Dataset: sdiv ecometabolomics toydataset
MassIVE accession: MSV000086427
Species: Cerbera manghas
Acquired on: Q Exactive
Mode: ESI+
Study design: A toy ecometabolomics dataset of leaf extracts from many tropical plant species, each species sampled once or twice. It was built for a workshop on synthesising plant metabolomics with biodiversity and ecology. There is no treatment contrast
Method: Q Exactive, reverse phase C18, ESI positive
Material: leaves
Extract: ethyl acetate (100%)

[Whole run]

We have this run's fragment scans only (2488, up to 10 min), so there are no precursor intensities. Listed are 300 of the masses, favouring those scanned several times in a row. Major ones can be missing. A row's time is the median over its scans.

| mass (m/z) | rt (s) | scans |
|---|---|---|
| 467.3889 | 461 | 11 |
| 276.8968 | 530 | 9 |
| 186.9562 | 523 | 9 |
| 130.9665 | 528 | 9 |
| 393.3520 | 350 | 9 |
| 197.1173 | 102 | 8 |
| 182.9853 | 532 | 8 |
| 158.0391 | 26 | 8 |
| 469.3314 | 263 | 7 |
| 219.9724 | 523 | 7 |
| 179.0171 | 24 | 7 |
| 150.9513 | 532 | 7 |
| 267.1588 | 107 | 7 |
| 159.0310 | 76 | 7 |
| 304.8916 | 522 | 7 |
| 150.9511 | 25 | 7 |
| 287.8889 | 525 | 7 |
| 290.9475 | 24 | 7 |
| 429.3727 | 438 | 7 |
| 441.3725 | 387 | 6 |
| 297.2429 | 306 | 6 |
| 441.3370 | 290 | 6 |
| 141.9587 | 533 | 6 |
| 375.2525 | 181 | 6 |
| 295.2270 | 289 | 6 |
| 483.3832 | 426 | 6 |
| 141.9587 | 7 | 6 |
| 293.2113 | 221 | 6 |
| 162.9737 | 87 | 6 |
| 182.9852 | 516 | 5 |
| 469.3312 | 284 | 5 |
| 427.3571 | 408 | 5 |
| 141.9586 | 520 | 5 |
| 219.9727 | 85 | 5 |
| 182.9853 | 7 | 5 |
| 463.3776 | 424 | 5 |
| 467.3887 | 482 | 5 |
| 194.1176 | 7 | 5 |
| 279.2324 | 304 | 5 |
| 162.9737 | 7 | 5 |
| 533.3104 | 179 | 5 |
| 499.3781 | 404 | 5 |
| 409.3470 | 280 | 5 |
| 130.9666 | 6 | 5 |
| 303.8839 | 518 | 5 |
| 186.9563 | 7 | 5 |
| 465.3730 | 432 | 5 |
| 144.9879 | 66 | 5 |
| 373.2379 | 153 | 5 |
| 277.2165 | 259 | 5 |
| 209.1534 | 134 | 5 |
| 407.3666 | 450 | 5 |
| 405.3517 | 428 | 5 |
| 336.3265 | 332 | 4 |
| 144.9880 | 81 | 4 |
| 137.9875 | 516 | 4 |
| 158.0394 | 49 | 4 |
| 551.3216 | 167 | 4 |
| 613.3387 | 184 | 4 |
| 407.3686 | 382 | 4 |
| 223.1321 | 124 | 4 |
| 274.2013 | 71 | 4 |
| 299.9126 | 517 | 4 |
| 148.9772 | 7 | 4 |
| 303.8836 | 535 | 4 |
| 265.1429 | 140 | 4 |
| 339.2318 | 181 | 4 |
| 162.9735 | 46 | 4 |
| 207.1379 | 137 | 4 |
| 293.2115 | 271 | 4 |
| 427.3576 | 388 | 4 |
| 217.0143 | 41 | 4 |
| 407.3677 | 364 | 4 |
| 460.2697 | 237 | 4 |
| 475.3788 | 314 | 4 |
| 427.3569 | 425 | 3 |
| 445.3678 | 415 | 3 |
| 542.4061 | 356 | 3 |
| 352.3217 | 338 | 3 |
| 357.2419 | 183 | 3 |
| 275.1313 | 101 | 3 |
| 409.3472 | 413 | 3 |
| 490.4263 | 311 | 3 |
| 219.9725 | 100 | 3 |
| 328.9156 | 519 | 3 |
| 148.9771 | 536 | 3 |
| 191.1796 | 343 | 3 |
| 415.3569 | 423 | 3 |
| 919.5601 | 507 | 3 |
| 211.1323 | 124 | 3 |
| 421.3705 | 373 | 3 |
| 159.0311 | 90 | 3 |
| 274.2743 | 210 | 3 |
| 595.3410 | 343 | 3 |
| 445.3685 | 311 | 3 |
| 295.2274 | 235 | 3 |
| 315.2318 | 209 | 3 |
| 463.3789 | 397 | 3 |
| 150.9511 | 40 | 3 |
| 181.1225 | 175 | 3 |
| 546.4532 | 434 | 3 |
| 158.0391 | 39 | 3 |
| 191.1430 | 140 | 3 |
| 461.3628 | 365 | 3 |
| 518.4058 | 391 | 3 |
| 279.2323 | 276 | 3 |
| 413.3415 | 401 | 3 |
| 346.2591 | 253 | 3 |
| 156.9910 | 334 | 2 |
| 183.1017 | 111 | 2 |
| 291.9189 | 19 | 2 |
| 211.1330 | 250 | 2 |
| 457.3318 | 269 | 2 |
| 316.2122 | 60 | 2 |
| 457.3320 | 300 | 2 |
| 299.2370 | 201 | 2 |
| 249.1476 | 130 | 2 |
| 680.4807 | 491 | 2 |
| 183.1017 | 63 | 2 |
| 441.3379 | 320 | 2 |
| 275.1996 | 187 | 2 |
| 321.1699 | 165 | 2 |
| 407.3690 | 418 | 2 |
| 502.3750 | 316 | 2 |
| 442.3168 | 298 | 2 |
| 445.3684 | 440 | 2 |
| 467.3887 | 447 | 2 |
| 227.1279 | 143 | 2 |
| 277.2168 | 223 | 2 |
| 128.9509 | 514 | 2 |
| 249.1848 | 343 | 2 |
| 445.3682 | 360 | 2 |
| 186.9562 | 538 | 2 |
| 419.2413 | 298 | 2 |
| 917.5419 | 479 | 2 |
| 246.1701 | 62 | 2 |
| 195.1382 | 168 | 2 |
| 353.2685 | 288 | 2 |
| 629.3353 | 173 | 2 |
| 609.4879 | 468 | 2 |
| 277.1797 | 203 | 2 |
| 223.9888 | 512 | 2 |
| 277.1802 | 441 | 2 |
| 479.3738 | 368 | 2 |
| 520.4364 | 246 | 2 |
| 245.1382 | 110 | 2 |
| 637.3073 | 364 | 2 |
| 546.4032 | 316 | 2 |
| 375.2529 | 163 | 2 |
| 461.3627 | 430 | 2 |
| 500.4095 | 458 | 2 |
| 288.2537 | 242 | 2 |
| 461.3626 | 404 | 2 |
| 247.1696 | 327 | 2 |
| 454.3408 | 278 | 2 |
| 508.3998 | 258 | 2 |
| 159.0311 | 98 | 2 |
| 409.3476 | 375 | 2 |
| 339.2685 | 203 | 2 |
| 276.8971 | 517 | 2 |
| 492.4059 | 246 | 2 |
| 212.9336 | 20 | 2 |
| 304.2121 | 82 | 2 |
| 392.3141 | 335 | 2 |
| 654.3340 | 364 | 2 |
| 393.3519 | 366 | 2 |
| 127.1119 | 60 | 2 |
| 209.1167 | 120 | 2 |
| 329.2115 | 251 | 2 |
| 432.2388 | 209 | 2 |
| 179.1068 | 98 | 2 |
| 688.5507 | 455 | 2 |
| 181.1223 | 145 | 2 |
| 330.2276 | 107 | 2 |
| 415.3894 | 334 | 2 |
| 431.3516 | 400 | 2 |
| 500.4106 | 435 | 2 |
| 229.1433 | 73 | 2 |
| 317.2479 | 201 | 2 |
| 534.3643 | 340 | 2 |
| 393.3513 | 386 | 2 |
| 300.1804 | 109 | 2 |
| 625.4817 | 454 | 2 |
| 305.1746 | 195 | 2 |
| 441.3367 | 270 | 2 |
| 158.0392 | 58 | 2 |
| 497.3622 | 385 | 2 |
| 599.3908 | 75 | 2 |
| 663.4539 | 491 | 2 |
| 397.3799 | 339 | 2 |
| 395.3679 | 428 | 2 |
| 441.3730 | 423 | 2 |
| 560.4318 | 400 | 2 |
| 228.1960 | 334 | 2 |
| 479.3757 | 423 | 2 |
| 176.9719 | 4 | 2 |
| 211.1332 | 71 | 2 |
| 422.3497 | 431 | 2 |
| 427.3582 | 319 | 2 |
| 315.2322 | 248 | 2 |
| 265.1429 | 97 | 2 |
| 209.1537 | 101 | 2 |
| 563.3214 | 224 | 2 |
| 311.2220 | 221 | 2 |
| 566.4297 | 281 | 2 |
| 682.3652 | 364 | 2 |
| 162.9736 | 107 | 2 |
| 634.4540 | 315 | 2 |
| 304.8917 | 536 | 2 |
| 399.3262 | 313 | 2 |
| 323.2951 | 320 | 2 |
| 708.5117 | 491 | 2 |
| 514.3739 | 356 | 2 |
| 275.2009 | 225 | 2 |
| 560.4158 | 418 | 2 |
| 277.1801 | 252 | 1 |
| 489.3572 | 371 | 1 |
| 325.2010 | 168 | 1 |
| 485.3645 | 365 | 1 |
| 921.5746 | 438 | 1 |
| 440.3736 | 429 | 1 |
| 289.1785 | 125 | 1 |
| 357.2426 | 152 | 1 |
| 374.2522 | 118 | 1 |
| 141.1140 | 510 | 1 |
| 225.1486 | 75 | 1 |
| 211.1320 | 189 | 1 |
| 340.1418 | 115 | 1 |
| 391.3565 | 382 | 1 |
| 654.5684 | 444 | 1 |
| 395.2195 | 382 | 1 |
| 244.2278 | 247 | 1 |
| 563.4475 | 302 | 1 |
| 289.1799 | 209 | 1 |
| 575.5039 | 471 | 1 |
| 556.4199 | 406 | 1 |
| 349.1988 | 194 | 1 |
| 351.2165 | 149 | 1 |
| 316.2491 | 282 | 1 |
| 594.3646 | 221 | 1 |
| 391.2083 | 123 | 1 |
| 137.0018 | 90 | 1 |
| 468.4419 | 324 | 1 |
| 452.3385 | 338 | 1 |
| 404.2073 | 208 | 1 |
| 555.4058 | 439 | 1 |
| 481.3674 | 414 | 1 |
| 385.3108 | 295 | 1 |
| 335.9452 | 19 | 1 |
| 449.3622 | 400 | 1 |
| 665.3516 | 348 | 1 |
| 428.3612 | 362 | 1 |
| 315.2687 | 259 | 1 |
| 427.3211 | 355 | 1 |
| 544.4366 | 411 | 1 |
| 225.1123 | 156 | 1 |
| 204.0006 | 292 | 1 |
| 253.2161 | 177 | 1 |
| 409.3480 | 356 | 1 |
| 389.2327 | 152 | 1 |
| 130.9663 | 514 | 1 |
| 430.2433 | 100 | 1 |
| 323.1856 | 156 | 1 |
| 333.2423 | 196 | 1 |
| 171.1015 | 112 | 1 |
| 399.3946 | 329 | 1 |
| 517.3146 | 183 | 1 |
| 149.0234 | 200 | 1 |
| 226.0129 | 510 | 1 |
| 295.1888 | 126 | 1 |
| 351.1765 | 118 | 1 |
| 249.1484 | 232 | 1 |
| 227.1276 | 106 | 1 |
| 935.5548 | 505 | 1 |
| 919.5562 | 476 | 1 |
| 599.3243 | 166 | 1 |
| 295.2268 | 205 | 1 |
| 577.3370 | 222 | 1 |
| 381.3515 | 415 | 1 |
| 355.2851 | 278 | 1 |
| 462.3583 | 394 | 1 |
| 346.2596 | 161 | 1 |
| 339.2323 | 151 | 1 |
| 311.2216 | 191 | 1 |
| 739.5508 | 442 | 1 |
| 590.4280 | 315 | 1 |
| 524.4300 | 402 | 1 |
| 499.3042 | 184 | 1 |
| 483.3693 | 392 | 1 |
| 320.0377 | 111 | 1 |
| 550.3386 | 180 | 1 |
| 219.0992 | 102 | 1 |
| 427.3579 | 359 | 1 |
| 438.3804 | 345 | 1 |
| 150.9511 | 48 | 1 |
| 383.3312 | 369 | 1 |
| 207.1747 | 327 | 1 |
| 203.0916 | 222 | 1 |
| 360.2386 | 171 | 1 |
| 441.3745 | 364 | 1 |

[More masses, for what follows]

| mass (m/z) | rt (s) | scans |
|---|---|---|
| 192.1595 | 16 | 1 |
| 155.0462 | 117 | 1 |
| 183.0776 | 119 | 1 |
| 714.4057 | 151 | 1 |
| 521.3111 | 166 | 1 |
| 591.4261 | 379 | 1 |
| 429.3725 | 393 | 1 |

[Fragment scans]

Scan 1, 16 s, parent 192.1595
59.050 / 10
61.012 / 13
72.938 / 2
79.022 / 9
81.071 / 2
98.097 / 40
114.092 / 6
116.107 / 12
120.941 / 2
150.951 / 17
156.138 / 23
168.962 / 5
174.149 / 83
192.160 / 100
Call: Putatively Triisopropanolamine (C9H21NO3, [M+H]+): C(C(C)O)N(CC(C)O)CC(C)O.
Annotated peaks:
59.050 C3H7O+ (C6H15NO2 lost)
81.071 C6H9+
98.097 C6H12N+
114.092 C6H12NO+
116.107 C6H14NO+ (C3H8O2 lost)
156.138 C9H18NO+ (2 H2O lost)
174.149 C9H20NO2+ (H2O lost)
192.160 precursor

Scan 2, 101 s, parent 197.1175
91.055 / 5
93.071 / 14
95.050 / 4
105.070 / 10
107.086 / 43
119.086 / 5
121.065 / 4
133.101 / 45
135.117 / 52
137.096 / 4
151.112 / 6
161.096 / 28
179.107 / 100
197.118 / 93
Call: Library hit: Loliolide; C11H16O3; [M+H]+; O1C(=O)C=C2C(C)(C)CC(O)CC12C. Regioisomers cannot be ruled out by MS2. (Organoheterocyclic compounds > Benzofurans).
Annotated peaks:
91.055 C7H7+ (C4H10O3 lost)
93.071 C7H9+ (C4H8O3 lost)
95.050 C6H7O+ (C5H10O2 lost)
105.070 C8H9+ (C3H8O3 lost)
107.086 C8H11+ (C3H6O3 lost)
119.086 C9H11+ (C2H6O3 lost)
121.065 C8H9O+ (C3H8O2 lost)
137.096 C9H13O+ (C2H4O2 lost)
151.112 C10H15O+ (CH2O2 lost)
161.096 C11H13O+ (2 H2O lost)
179.107 C11H15O2+ (H2O lost)
197.118 precursor

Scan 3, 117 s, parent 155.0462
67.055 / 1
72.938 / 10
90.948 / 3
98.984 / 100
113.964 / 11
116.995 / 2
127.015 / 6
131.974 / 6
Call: Diethyl hydrogen phosphate, CCOP(=O)(O)OCC; C4H11O4P, [M+H]+. No standard was run. Confidence 0.90. Class: Organic phosphoric acids and derivatives.
Chance of each structure for C4H11O4P [M+H]+:
Diethyl hydrogen phosphate, CCOP(=O)(O)OCC: 0.90
something else: 0.10
Annotated peaks:
98.984 H4O4P+ (C4H8 lost)
127.015 C2H8O4P+ (C2H4 lost)

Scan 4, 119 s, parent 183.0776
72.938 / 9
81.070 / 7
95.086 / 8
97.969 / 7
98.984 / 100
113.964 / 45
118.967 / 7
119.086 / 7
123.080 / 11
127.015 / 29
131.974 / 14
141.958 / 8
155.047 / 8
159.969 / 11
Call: [M+H]+ of C6H15O4P; a weak lead is Triethyl phosphate, CCOP(=O)(OCC)OCC or something close to it. This scan alone may not settle the call. Confidence 0.64.
Chance of each structure for C6H15O4P [M+H]+:
Triethyl phosphate, CCOP(=O)(OCC)OCC: 0.30
something else: 0.70
Annotated peaks:
81.070 C6H9+
98.984 H4O4P+ (C6H12 lost)
127.015 C2H8O4P+ (C4H8 lost)
155.047 C4H12O4P+ (C2H4 lost)

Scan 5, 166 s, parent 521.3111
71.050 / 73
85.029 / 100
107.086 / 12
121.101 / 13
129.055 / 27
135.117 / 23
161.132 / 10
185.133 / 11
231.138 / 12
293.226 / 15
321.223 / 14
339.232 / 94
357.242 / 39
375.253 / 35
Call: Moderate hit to Card-20(22)-enolide, 3-[(6-deoxy-alpha-L-mannopyranosyl)oxy]-14-hydroxy-, (3beta,9xi)-, CC1OC(OC2CCC3(C)C(CCC4C3CCC3(C)C(C5=CC(=O)OC5)CCC43O)C2)C(O)C(O)C1O; C29H44O8 as [M+H]+. The formula is firmer than the structure.
Annotated peaks:
85.029 C4H5O2+
107.086 C8H11+
129.055 C6H9O3+
161.132 C12H17+
185.133 C14H17+
231.138 C15H19O2+
293.226 C22H29+
339.232 C23H31O2+ (C6H14O6 lost)
357.242 C23H33O3+ (C6H12O5 lost)
375.253 C23H35O4+ (C6H10O4 lost)

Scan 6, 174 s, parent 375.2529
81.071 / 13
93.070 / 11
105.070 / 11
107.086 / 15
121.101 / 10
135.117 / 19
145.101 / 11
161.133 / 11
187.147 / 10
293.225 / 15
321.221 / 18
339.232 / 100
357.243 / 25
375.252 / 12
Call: C23H34O4, seen as [M+H]+. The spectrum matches Digitoxigenin, CC12CCC(O)CC1CCC1C2CCC2(C)C(C3=CC(=O)OC3)CCC12O (MSI level 2).
Annotated peaks:
81.071 C6H9+
93.070 C7H9+
105.070 C8H9+
107.086 C8H11+
161.133 C12H17+
321.221 C23H29O+ (3 H2O lost)
339.232 C23H31O2+ (2 H2O lost)
357.243 C23H33O3+ (H2O lost)
375.252 precursor

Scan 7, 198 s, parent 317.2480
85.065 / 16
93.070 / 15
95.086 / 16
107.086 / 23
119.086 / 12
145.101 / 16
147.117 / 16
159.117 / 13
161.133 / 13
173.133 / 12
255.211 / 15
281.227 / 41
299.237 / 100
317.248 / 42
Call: Level 2: pregnenolone | C21H32O2 | [M+H]+ | CC(=O)C1CCC2C3CC=C4CC(O)CCC4(C)C3CCC12C.
Annotated peaks:
85.065 C5H9O+
93.070 C7H9+
95.086 C7H11+
107.086 C8H11+
119.086 C9H11+ (C12H22O2 lost)
159.117 C12H15+ (C9H18O2 lost)
161.133 C12H17+ (C9H16O2 lost)
173.133 C13H17+ (C8H16O2 lost)
255.211 C19H27+ (C2H6O2 lost)
281.227 C21H29+ (2 H2O lost)
299.237 C21H31O+ (H2O lost)
317.248 precursor

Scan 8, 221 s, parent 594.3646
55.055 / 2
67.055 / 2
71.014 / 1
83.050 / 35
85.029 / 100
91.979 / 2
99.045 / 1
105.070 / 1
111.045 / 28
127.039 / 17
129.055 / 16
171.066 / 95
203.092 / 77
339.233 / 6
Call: Level 2: Cerberin | C32H48O9 | [M+NH4]+ | COC1C(O)C(C)OC(OC2CCC3(C)C(CCC4C3CCC3(C)C(C5=CC(=O)OC5)CCC43O)C2)C1OC(C)=O Stereochemistry is not determined.
Annotated peaks:
55.055 C4H7+
67.055 C5H7+
71.014 C3H3O2+
83.050 C5H7O+
85.029 C4H5O2+
111.045 C6H7O2+
127.039 C6H7O3+
129.055 C6H9O3+
171.066 C8H11O4+
203.092 C9H15O5+
339.233 C23H31O2+

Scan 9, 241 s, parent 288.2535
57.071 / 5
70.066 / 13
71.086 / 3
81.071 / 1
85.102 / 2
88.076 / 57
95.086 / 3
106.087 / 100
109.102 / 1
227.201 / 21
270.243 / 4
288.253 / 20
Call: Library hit: Lauryl diethanolamide; C16H33NO3; [M+H]+; CCCCCCCCCCCC(=O)N(CCO)CCO. Chain isomers are possible. Class: Lipids and lipid-like molecules > Fatty Acyls.
Annotated peaks:
57.071 C4H9+
70.066 C4H8N+
71.086 C5H11+
81.071 C6H9+
85.102 C6H13+
88.076 C4H10NO+
95.086 C7H11+
106.087 C4H12NO2+ (C12H22O lost)
109.102 C8H13+
227.201 C14H27O2+ (C2H7NO lost)
270.243 C16H32NO2+ (H2O lost)
288.253 precursor

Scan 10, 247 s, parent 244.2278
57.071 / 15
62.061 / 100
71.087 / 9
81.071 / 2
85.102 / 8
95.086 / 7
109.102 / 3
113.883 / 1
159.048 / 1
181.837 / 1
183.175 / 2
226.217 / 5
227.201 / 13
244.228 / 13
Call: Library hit: N-lauroylethanolamine; C14H29NO2; [M+H]+; CCCCCCCCCCCC(=O)NCCO. Branching and double-bond position are not determined by this spectrum. Belongs to Organic nitrogen compounds / Organonitrogen compounds.
Annotated peaks:
57.071 C4H9+ (C10H21NO2 lost)
62.061 C2H8NO+ (C12H22O lost)
71.087 C5H11+ (C9H19NO2 lost)
81.071 C6H9+
95.086 C7H11+
109.102 C8H13+
183.175 C12H23O+ (C2H7NO lost)
226.217 C14H28NO+ (H2O lost)
227.201 C14H27O2+ (NH3 lost)
244.228 precursor

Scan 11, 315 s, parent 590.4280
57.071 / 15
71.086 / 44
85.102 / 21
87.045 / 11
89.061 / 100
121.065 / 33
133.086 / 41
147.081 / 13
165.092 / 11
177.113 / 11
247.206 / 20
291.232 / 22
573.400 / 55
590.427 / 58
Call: [M+NH4]+ of C31H56O9; a weak lead is CCCCCCCCCc1ccc(OCCOCCOCCOCCOCCOCCOCCOCCO)cc1 or something close to it. Confidence 0.53. Class: Phenol ethers.
Chance of each structure for C31H56O9 [M+NH4]+:
CCCCCCCCCc1ccc(OCCOCCOCCOCCOCCOCCOCCOCCO)cc1: 0.42
CCCCCCC(C)(C)c1ccc(OCCOCCOCCOCCOCCOCCOCCOCCO)cc1: 0.07
CCC(C)CCC(CC)c1ccc(OCCOCCOCCOCCOCCOCCOCCOCCO)cc1: 0.03
something else: 0.48
Annotated peaks:
57.071 C4H9+
71.086 C5H11+
85.102 C6H13+
87.045 C4H7O2+
121.065 C8H9O+
147.081 C10H11O+
165.092 C10H13O2+
247.206 C17H27O+
291.232 C19H31O2+
573.400 C31H57O9+ (NH3 lost)
590.427 precursor

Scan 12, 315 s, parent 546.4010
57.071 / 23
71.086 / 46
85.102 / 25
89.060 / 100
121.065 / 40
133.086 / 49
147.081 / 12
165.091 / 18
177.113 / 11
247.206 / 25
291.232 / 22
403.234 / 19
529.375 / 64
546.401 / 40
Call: Tentatively CCCCCCCCCc1ccc(OCCOCCOCCOCCOCCOCCOCCO)cc1 (C29H52O8, [M+NH4]+). Confidence 0.56.
Chance of each structure for C29H52O8 [M+NH4]+:
CCCCCCCCCc1ccc(OCCOCCOCCOCCOCCOCCOCCO)cc1: 0.56
CCCCCCC(C)(C)c1ccc(OCCOCCOCCOCCOCCOCCOCCO)cc1: 0.09
CCC(C)CCC(CC)c1ccc(OCCOCCOCCOCCOCCOCCOCCO)cc1: 0.04
something else: 0.31
Annotated peaks:
57.071 C4H9+
71.086 C5H11+
85.102 C6H13+
121.065 C8H9O+
147.081 C10H11O+
165.091 C10H13O2+
247.206 C17H27O+
291.232 C19H31O2+
403.234 C20H35O8+ (C9H21N lost)
529.375 C29H53O8+ (NH3 lost)
546.401 precursor

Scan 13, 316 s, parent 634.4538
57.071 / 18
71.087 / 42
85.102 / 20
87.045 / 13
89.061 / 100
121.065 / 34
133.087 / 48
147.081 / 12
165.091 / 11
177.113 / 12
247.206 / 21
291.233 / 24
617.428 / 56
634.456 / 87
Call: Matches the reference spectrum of Nonoxynol-9. Formula C33H60O10, ion [M+NH4]+, structure C(CCCCC)CCCc1ccc(OCCOCCOCCOCCOCCOCCOCCOCCOCCO)cc1.
Annotated peaks:
57.071 C4H9+ (piece *CCCC)
71.087 C5H11+ (piece *CCCCC)
85.102 C6H13+ (piece *CCCCCC)
87.045 C4H7O2+
89.061 C4H9O2+ (piece *CCOCCO)
121.065 C8H9O+
147.081 C10H11O+
165.091 C10H13O2+
177.113 C8H17O4+ (piece *CCOCCOCCOCCO)
247.206 C17H27O+ (piece *CCOc1ccc(CCCCCCCCC)cc1)
291.233 C19H31O2+ (piece *CCOCCOc1ccc(CCCCCCCCC)cc1)
617.428 C33H61O10+ (NH3 lost)
634.456 precursor

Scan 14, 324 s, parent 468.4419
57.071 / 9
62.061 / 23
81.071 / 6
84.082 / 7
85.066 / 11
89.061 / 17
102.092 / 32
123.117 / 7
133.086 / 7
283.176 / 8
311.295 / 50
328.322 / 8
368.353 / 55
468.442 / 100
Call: Likely CCCCCCCCCCCCCCCCCC(=O)OCCN1C(C)(C)CC(O)CC1(C)C or a close isomer (C29H57NO3, [M+H]+). Confidence 0.71. Class: Fatty Acyls.
Annotated peaks:
57.071 C4H9+
62.061 C2H8NO+
81.071 C6H9+
84.082 C5H10N+
85.066 C5H9O+
102.092 C5H12NO+
123.117 C9H15+
311.295 C20H39O2+ (C9H19NO lost)
328.322 C20H42NO2+ (C9H16O lost)
368.353 C23H46NO2+ (C6H12O lost)
468.442 precursor

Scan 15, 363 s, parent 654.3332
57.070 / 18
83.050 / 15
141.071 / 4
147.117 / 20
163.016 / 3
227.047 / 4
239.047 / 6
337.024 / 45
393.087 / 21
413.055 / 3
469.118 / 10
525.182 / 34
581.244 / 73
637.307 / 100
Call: Tentatively CC(C)(C)c1ccc(OP2(=O)OCC3(CO2)COP(=O)(Oc2ccc(C(C)(C)C)cc2C(C)(C)C)OC3)c(C(C)(C)C)c1 (C33H50O8P2, [M+NH4]+). Confidence 0.66. Class: Organic phosphoric acids and derivatives.
Chance of each structure for C33H50O8P2 [M+NH4]+:
CC(C)(C)c1ccc(OP2(=O)OCC3(CO2)COP(=O)(Oc2ccc(C(C)(C)C)cc2C(C)(C)C)OC3)c(C(C)(C)C)c1: 0.66
something else: 0.34
Annotated peaks:
57.070 C4H9+
83.050 C5H7O+
227.047 C10H12O4P+
239.047 C11H12O4P+
337.024 C11H15O8P2+
393.087 C15H23O8P2+
469.118 C21H27O8P2+ (C12H27N lost)
525.182 C25H35O8P2+ (C8H19N lost)
581.244 C29H43O8P2+ (C4H11N lost)
637.307 C33H51O8P2+ (NH3 lost)

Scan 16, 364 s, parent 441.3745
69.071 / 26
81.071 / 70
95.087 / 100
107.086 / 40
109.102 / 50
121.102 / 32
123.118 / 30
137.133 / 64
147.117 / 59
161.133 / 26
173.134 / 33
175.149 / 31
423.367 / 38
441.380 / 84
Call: Protopanaxatriol, C30H52O4, [M+H-2H2O]+, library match (level 2). SMILES CC(C)=CCCC(C)(O)C1CCC2(C)C1C(O)CC1C3(C)CCC(O)C(C)(C)C3C(O)CC12C. (Lipids and lipid-like molecules > Prenol lipids).
Annotated peaks:
69.071 C5H9+
81.071 C6H9+
95.087 C7H11+
107.086 C8H11+
109.102 C8H13+
123.118 C9H15+
137.133 C10H17+
161.133 C12H17+
173.134 C13H17+
175.149 C13H19+

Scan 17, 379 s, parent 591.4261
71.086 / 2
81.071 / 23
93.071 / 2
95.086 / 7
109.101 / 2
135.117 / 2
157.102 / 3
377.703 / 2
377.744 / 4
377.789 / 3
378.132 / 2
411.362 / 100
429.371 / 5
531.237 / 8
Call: [M+H]+ of C35H58O7; a weak lead is CCC(CCC(C)C1CCC2C3C(=O)C=C4CC(OC5OC(CO)C(O)C(O)C5O)CCC4(C)C3CCC12C)C(C)C or something close to it. Confidence 0.65. Class: Steroids and steroid derivatives.
Annotated peaks:
81.071 C6H9+
95.086 C7H11+
411.362 C29H47O+ (C6H12O6 lost)

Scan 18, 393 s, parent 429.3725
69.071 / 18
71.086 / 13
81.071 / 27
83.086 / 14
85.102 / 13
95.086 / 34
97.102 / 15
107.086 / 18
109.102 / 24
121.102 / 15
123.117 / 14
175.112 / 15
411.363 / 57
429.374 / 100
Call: [M+H]+ of C29H48O2; a weak lead is CCC(CCC(C)C1CCC2C3C(=O)C=C4CC(O)CCC4(C)C3CCC12C)C(C)C or something close to it. Confidence 0.51. Class: Steroids and steroid derivatives.
Chance of each structure for C29H48O2 [M+H]+:
CCC(CCC(C)C1CCC2C3C(=O)C=C4CC(O)CCC4(C)C3CCC12C)C(C)C: 0.28
Stigmastane-3,6-dione, CCC(CCC(C)C1CCC2C3CC(=O)C4CC(=O)CCC4(C)C3CCC12C)C(C)C: 0.08
CCC(CCC(C)C1CCC2C3C(C=O)=C4CC(O)CCC4(C)C3CCC12C)C(C)C: 0.04
CCC(CCC(C)C1CCC2C3C(=O)C(=O)C4CCCCC4(C)C3CCC12C)C(C)C: 0.03
something else: 0.57
Annotated peaks:
69.071 C5H9+
71.086 C5H11+
81.071 C6H9+
83.086 C6H11+
85.102 C6H13+
95.086 C7H11+
97.102 C7H13+
107.086 C8H11+
109.102 C8H13+
123.117 C9H15+
175.112 C12H15O+
411.363 C29H47O+ (H2O lost)
429.374 precursor

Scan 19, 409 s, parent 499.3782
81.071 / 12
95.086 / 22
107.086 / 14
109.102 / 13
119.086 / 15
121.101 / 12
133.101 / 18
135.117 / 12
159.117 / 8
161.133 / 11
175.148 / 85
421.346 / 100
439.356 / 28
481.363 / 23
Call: C32H50O4, [M+H]+: 2a-Acetoxy-3,22-stictandione or an isomer (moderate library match). CC(=O)OC1CC2(C)C(CCC3(C)C2CCC2C4(C)CCC(C)(C)C(=O)C4CCC23C)C(C)(C)C1=O.
Annotated peaks:
81.071 C6H9+
95.086 C7H11+
107.086 C8H11+
109.102 C8H13+
119.086 C9H11+
159.117 C12H15+
161.133 C12H17+
175.148 C13H19+
421.346 C30H45O+ (C2H6O3 lost)
439.356 C30H47O2+ (C2H4O2 lost)

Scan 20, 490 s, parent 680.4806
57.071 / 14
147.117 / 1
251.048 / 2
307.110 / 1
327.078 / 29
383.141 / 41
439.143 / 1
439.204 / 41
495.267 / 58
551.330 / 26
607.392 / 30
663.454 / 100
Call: [M+NH4]+ of C42H63O4P, probably Tris(2,4-di-tert-butylphenyl)phosphate, CC(C)(C)c1ccc(OP(=O)(Oc2ccc(C(C)(C)C)cc2C(C)(C)C)Oc2ccc(C(C)(C)C)cc2C(C)(C)C)c(C(C)(C)C)c1. Confidence 0.83. Class: Organic phosphoric acids and derivatives.
Chance of each structure for C42H63O4P [M+NH4]+:
Tris(2,4-di-tert-butylphenyl)phosphate, CC(C)(C)c1ccc(OP(=O)(Oc2ccc(C(C)(C)C)cc2C(C)(C)C)Oc2ccc(C(C)(C)C)cc2C(C)(C)C)c(C(C)(C)C)c1: 0.83
something else: 0.17
Annotated peaks:
57.071 C4H9+ (piece *C(C)(C)C)
327.078 C18H16O4P+
383.141 C22H24O4P+
439.204 C26H32O4P+
495.267 C30H40O4P+ (C12H27N lost)
551.330 C34H48O4P+ (C8H19N lost)
607.392 C38H56O4P+ (C4H11N lost)
663.454 C42H64O4P+ (NH3 lost)

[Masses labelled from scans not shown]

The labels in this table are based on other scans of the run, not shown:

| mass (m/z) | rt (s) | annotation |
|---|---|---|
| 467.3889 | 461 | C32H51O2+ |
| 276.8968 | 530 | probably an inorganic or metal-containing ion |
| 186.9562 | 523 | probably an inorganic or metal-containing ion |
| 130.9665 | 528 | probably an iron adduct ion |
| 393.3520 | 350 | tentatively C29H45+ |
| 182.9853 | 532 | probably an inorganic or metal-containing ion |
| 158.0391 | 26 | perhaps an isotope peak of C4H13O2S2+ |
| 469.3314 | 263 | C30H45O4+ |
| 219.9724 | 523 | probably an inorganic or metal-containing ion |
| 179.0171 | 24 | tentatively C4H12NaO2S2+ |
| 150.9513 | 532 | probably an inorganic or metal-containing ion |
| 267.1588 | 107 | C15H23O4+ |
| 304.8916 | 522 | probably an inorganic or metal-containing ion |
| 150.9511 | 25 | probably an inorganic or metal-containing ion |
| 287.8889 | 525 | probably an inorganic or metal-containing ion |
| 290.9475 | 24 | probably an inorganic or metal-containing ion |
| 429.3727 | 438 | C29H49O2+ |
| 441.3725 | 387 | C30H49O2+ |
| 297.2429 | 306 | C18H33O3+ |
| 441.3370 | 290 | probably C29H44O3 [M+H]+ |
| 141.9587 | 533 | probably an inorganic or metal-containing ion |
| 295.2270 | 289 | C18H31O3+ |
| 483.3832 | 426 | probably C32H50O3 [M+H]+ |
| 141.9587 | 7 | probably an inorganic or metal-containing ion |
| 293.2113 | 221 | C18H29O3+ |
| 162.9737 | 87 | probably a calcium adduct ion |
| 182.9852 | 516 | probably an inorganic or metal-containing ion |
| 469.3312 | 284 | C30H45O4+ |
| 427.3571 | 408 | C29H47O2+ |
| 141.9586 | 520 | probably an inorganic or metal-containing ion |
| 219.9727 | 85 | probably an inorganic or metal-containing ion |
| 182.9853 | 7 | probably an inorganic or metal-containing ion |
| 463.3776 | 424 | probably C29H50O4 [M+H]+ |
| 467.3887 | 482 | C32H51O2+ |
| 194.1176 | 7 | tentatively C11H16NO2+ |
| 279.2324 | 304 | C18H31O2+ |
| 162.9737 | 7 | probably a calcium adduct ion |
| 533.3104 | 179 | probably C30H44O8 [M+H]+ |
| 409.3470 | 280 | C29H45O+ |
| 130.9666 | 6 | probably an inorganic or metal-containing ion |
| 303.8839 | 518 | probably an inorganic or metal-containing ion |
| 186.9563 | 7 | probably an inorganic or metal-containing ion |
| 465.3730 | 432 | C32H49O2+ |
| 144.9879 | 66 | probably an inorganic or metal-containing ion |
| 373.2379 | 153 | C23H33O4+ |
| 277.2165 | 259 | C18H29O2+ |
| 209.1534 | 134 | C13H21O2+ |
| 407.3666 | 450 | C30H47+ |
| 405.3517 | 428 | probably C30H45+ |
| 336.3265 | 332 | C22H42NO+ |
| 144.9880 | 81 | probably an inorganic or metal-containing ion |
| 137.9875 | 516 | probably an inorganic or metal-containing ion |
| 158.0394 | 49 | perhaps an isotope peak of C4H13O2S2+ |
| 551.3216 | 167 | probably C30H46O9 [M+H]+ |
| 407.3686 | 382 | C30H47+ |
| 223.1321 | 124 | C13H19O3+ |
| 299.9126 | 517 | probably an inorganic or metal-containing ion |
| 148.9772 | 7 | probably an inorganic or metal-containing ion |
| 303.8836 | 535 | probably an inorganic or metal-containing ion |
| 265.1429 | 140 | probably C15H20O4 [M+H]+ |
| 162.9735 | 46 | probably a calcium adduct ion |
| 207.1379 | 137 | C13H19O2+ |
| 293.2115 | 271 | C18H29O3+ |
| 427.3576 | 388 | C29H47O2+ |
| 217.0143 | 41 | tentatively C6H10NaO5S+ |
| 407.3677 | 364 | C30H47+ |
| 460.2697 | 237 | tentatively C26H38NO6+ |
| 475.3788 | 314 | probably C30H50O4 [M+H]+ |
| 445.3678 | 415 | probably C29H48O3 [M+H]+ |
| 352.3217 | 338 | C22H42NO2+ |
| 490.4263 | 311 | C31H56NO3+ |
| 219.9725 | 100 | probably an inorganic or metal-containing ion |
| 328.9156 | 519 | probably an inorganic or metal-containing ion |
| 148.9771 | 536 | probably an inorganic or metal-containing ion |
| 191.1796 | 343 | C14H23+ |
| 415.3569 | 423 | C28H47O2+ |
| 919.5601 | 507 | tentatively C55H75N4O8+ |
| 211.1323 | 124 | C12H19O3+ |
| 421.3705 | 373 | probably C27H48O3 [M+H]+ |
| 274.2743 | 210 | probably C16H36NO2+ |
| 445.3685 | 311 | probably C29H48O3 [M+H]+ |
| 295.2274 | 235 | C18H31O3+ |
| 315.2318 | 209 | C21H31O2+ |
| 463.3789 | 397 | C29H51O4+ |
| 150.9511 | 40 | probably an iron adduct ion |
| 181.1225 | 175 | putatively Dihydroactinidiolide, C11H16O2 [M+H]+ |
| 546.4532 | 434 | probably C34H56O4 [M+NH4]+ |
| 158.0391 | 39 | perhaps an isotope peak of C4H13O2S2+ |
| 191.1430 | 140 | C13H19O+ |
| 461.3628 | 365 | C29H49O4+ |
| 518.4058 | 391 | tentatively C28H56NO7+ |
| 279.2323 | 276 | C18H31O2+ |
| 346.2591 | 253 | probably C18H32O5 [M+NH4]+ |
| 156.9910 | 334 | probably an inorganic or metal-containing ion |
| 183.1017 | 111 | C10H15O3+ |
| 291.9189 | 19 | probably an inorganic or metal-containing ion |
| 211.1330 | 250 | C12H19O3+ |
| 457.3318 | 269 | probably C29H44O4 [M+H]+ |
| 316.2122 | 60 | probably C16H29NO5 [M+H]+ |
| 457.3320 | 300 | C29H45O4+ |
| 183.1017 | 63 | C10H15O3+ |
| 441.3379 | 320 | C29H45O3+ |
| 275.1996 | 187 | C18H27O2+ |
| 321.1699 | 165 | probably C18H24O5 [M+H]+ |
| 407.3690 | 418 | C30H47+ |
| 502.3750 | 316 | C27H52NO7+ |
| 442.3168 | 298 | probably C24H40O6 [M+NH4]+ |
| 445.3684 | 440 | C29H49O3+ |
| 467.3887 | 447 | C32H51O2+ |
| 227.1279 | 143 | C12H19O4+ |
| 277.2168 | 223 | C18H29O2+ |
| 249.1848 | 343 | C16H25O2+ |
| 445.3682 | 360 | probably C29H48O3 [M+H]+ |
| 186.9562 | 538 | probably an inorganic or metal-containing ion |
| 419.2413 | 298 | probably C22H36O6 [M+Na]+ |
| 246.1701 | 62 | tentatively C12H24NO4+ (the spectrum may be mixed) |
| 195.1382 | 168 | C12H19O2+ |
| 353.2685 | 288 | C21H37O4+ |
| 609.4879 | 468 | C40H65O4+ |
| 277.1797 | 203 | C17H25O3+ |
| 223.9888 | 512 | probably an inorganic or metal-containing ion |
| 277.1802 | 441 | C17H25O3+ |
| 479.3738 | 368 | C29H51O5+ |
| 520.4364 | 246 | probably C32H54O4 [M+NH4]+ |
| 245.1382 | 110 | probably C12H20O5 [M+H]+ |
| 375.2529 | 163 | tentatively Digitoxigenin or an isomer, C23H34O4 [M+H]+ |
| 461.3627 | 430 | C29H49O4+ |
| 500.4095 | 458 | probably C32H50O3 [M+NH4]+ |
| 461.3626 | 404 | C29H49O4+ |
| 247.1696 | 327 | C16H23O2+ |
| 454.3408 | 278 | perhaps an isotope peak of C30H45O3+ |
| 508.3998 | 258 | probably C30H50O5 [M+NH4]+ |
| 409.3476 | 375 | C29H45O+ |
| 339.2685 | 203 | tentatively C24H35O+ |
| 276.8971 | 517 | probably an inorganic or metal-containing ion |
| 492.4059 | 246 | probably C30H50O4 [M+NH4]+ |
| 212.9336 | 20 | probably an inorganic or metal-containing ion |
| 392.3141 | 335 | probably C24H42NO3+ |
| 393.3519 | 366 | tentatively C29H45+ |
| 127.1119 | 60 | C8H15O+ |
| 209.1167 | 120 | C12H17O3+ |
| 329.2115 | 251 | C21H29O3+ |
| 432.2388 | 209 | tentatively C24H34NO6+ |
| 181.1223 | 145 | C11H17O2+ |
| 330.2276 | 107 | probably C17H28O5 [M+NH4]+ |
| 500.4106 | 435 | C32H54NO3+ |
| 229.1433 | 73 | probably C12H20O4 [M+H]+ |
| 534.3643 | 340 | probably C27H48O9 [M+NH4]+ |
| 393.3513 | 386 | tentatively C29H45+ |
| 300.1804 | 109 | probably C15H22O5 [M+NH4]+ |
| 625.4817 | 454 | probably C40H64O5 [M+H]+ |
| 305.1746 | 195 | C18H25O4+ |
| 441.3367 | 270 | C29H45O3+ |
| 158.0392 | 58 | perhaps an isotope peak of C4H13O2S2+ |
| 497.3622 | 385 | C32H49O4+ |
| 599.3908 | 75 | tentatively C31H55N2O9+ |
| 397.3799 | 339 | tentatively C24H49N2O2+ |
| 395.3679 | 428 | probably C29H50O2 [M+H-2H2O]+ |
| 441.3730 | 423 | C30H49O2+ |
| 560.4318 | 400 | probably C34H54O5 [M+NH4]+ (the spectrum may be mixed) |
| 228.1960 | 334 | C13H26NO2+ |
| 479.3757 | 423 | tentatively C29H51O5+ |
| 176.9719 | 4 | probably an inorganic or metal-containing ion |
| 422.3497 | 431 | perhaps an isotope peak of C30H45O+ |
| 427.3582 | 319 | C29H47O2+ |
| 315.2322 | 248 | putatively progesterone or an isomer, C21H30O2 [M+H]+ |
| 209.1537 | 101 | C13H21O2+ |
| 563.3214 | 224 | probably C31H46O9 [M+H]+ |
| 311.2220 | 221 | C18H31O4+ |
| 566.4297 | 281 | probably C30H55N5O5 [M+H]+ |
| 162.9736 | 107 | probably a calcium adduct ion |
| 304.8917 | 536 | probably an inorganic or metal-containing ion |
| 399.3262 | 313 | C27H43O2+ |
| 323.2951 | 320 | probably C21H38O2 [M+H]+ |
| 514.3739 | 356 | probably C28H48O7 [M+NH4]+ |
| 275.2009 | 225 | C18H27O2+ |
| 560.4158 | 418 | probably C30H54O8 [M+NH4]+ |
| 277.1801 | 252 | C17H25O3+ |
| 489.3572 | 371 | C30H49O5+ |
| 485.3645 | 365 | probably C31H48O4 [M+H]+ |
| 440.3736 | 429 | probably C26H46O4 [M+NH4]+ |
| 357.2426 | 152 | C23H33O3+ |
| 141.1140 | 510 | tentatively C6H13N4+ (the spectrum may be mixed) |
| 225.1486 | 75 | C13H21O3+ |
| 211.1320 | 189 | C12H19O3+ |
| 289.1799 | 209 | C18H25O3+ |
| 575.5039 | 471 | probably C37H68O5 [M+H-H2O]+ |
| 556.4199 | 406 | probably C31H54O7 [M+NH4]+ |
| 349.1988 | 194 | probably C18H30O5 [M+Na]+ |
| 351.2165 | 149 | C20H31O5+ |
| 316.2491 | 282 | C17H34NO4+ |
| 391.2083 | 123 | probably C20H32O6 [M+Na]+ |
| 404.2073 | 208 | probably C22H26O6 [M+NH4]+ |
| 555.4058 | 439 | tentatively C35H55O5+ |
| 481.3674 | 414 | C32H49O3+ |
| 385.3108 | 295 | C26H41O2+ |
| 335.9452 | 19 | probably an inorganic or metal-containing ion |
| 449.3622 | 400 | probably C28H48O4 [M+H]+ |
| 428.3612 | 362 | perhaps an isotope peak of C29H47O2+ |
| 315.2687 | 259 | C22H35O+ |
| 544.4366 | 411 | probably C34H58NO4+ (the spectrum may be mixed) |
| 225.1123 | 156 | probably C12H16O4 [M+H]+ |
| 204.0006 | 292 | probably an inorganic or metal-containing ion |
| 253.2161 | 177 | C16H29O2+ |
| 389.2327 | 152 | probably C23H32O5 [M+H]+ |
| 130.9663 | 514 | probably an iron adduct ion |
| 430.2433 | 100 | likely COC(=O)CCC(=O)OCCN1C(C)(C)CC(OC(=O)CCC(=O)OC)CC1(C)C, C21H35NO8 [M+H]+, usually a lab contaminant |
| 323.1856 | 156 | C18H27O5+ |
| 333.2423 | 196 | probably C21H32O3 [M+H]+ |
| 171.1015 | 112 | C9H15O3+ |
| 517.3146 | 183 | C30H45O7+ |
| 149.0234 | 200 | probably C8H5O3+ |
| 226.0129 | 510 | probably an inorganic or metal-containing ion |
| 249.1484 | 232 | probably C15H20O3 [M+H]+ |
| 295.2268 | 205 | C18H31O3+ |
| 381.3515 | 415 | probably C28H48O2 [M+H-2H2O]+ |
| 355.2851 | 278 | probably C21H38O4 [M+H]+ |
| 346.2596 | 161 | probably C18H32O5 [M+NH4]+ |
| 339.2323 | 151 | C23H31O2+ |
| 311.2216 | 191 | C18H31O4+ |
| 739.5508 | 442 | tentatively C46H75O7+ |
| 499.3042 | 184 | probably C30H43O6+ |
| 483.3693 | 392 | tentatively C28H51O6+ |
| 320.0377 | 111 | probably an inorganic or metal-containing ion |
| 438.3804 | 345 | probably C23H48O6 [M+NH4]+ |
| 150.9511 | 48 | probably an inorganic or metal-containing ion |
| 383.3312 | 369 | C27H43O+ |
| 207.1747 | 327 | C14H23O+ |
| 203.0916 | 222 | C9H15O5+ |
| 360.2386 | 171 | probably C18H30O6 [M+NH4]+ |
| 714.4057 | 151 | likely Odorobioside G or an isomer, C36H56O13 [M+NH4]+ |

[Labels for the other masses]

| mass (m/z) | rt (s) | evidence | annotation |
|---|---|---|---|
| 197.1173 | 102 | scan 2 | putatively Loliolide, C11H16O3 [M+H]+ |
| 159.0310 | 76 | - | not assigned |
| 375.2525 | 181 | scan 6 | putatively Digitoxigenin, C23H34O4 [M+H]+ |
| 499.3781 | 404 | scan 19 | tentatively 2a-Acetoxy-3,22-stictandione or an isomer, C32H50O4 [M+H]+ |
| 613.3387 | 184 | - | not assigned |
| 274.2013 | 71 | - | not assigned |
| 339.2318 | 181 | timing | probably [M+H-2H2O]+ of the molecule that gives 375.2525 (putatively Digitoxigenin) |
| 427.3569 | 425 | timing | probably [M+H-2H2O]+ of the molecule that gives 463.3776 (C29H50O4) |
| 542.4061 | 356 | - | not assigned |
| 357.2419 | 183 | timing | probably [M+H-H2O]+ of the molecule that gives 375.2525 (putatively Digitoxigenin) |
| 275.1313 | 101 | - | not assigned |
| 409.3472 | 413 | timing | probably [M+H-2H2O]+ of the molecule that gives 445.3678 (C29H48O3) |
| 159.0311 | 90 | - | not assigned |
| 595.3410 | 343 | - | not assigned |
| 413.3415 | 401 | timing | probably [M+H-2H2O]+ of the molecule that gives 449.3622 (C28H48O4) |
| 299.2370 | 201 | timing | probably [M+H-H2O]+ of the molecule that gives 317.2479 (putatively pregnenolone) |
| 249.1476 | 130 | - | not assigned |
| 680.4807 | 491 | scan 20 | likely Tris(2,4-di-tert-butylphenyl)phosphate, C42H63O4P [M+NH4]+, usually a lab contaminant |
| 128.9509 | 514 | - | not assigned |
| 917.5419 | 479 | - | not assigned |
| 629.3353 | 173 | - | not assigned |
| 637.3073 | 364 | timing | probably [M+H]+ of the molecule that gives 654.3340 (C33H50O8P2), usually a lab contaminant |
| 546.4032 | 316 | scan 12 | tentatively CCCCCCCCCc1ccc(OCCOCCOCCOCCOCCOCCOCCO)cc1, C29H52O8 [M+NH4]+, usually a lab contaminant |
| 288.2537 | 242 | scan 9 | putatively Lauryl diethanolamide or an isomer, C16H33NO3 [M+H]+, usually a lab contaminant |
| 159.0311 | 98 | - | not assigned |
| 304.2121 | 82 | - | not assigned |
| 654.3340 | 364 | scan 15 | tentatively CC(C)(C)c1ccc(OP2(=O)OCC3(CO2)COP(=O)(Oc2ccc(C(C)(C)C)cc2C(C)(C)C)OC3)c(C(C)(C)C)c1, C33H50O8P2 [M+NH4]+, usually a lab contaminant |
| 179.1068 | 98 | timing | probably [M+H-H2O]+ of the molecule that gives 197.1173 (putatively Loliolide) |
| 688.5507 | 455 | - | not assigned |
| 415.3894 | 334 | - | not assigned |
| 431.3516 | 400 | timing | probably [M+H-H2O]+ of the molecule that gives 449.3622 (C28H48O4) |
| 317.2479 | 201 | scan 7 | putatively pregnenolone, C21H32O2 [M+H]+ |
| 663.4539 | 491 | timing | probably [M+H]+ of the molecule that gives 680.4807 (likely Tris(2,4-di-tert-butylphenyl)phosphate), usually a lab contaminant |
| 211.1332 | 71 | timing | probably [M+H-H2O]+ of the molecule that gives 229.1433 (C12H20O4) |
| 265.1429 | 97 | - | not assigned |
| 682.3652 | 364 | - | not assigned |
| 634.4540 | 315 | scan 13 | putatively Nonoxynol-9, C33H60O10 [M+NH4]+, usually a lab contaminant |
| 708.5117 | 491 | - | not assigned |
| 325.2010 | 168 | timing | probably [M+H-H2O]+ of the molecule that gives 360.2386 (C18H30O6) |
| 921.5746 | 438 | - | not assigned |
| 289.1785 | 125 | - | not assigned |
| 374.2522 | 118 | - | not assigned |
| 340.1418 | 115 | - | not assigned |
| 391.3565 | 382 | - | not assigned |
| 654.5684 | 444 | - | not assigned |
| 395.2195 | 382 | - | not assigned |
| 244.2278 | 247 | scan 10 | putatively N-lauroylethanolamine or an isomer, C14H29NO2 [M+H]+ |
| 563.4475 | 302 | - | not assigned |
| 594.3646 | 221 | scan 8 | putatively Cerberin or an isomer, C32H48O9 [M+NH4]+ |
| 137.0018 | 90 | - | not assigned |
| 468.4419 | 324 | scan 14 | likely CCCCCCCCCCCCCCCCCC(=O)OCCN1C(C)(C)CC(O)CC1(C)C or an isomer, C29H57NO3 [M+H]+, usually a lab contaminant |
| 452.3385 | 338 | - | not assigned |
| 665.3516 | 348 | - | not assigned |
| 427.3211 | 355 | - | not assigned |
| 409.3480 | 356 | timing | probably [M+H-2H2O]+ of the molecule that gives 445.3682 (C29H48O3) |
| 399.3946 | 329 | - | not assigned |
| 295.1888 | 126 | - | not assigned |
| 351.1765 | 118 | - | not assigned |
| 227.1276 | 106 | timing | probably [M+H-H2O]+ of the molecule that gives 245.1382 (C12H20O5) |
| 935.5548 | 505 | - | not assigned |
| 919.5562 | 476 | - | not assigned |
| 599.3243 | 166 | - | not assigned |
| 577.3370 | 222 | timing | probably [M+H]+ of the molecule that gives 594.3646 (putatively Cerberin or an isomer) |
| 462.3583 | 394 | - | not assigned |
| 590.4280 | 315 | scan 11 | tentatively CCCCCCCCCc1ccc(OCCOCCOCCOCCOCCOCCOCCOCCO)cc1 or an isomer, C31H56O9 [M+NH4]+, usually a lab contaminant |
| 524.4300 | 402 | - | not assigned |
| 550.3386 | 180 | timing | probably [M+NH4]+ of the molecule that gives 533.3104 (C30H44O8) |
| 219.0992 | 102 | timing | probably [M+Na]+ of the molecule that gives 197.1173 (putatively Loliolide) |
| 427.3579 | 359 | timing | probably [M+H-H2O]+ of the molecule that gives 445.3682 (C29H48O3) |
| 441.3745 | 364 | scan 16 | putatively Protopanaxatriol, C30H52O4 [M+H-2H2O]+ |
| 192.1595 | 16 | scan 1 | putatively Triisopropanolamine, C9H21NO3 [M+H]+, usually a lab contaminant |
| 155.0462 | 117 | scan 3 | Diethyl hydrogen phosphate, C4H11O4P [M+H]+, usually a lab contaminant |
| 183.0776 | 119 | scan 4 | tentatively Triethyl phosphate or an isomer, C6H15O4P [M+H]+, usually a lab contaminant |
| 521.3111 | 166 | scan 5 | tentatively Card-20(22)-enolide, 3-[(6-deoxy-alpha-L-mannopyranosyl)oxy]-14-hydroxy-, (3beta,9xi)- or an isomer, C29H44O8 [M+H]+ |
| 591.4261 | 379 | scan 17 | tentatively CCC(CCC(C)C1CCC2C3C(=O)C=C4CC(OC5OC(CO)C(O)C(O)C5O)CCC4(C)C3CCC12C)C(C)C or an isomer, C35H58O7 [M+H]+ |
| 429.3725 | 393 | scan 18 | tentatively CCC(CCC(C)C1CCC2C3C(=O)C=C4CC(O)CCC4(C)C3CCC12C)C(C)C or an isomer, C29H48O2 [M+H]+ |

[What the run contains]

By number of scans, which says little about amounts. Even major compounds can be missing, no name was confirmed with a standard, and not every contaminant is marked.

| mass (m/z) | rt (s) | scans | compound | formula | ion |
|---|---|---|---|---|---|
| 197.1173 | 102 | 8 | putatively Loliolide | C11H16O3 | [M+H]+ |
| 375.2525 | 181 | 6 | putatively Digitoxigenin | C23H34O4 | [M+H]+ |
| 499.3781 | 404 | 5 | tentatively 2a-Acetoxy-3,22-stictandione or an isomer | C32H50O4 | [M+H]+ |
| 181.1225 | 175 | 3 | putatively Dihydroactinidiolide | C11H16O2 | [M+H]+ |
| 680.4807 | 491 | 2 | likely Tris(2,4-di-tert-butylphenyl)phosphate, usually a lab contaminant | C42H63O4P | [M+NH4]+ |
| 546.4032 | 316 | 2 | tentatively CCCCCCCCCc1ccc(OCCOCCOCCOCCOCCOCCOCCO)cc1, usually a lab contaminant | C29H52O8 | [M+NH4]+ |
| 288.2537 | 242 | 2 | putatively Lauryl diethanolamide or an isomer, usually a lab contaminant | C16H33NO3 | [M+H]+ |
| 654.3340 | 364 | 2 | tentatively CC(C)(C)c1ccc(OP2(=O)OCC3(CO2)COP(=O)(Oc2ccc(C(C)(C)C)cc2C(C)(C)C)OC3)c(C(C)(C)C)c1, usually a lab contaminant | C33H50O8P2 | [M+NH4]+ |
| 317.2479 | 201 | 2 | putatively pregnenolone | C21H32O2 | [M+H]+ |
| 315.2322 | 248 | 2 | putatively progesterone or an isomer | C21H30O2 | [M+H]+ |
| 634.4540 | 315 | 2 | putatively Nonoxynol-9, usually a lab contaminant | C33H60O10 | [M+NH4]+ |
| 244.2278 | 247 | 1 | putatively N-lauroylethanolamine or an isomer | C14H29NO2 | [M+H]+ |
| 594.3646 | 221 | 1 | putatively Cerberin or an isomer | C32H48O9 | [M+NH4]+ |
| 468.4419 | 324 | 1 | likely CCCCCCCCCCCCCCCCCC(=O)OCCN1C(C)(C)CC(O)CC1(C)C or an isomer, usually a lab contaminant | C29H57NO3 | [M+H]+ |
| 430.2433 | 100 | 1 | likely COC(=O)CCC(=O)OCCN1C(C)(C)CC(OC(=O)CCC(=O)OC)CC1(C)C, usually a lab contaminant | C21H35NO8 | [M+H]+ |
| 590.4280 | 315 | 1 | tentatively CCCCCCCCCc1ccc(OCCOCCOCCOCCOCCOCCOCCOCCO)cc1 or an isomer, usually a lab contaminant | C31H56O9 | [M+NH4]+ |
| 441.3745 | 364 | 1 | putatively Protopanaxatriol | C30H52O4 | [M+H-2H2O]+ |
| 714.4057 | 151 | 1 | likely Odorobioside G or an isomer | C36H56O13 | [M+NH4]+ |
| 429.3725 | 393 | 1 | tentatively CCC(CCC(C)C1CCC2C3C(=O)C=C4CC(O)CCC4(C)C3CCC12C)C(C)C or an isomer | C29H48O2 | [M+H]+ |
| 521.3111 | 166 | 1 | tentatively Card-20(22)-enolide, 3-[(6-deoxy-alpha-L-mannopyranosyl)oxy]-14-hydroxy-, (3beta,9xi)- or an isomer | C29H44O8 | [M+H]+ |
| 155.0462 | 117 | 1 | Diethyl hydrogen phosphate, usually a lab contaminant | C4H11O4P | [M+H]+ |
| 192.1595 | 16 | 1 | putatively Triisopropanolamine, usually a lab contaminant | C9H21NO3 | [M+H]+ |
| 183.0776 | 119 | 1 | tentatively Triethyl phosphate or an isomer, usually a lab contaminant | C6H15O4P | [M+H]+ |
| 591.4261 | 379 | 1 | tentatively CCC(CCC(C)C1CCC2C3C(=O)C=C4CC(OC5OC(CO)C(O)C(O)C5O)CCC4(C)C3CCC12C)C(C)C or an isomer | C35H58O7 | [M+H]+ |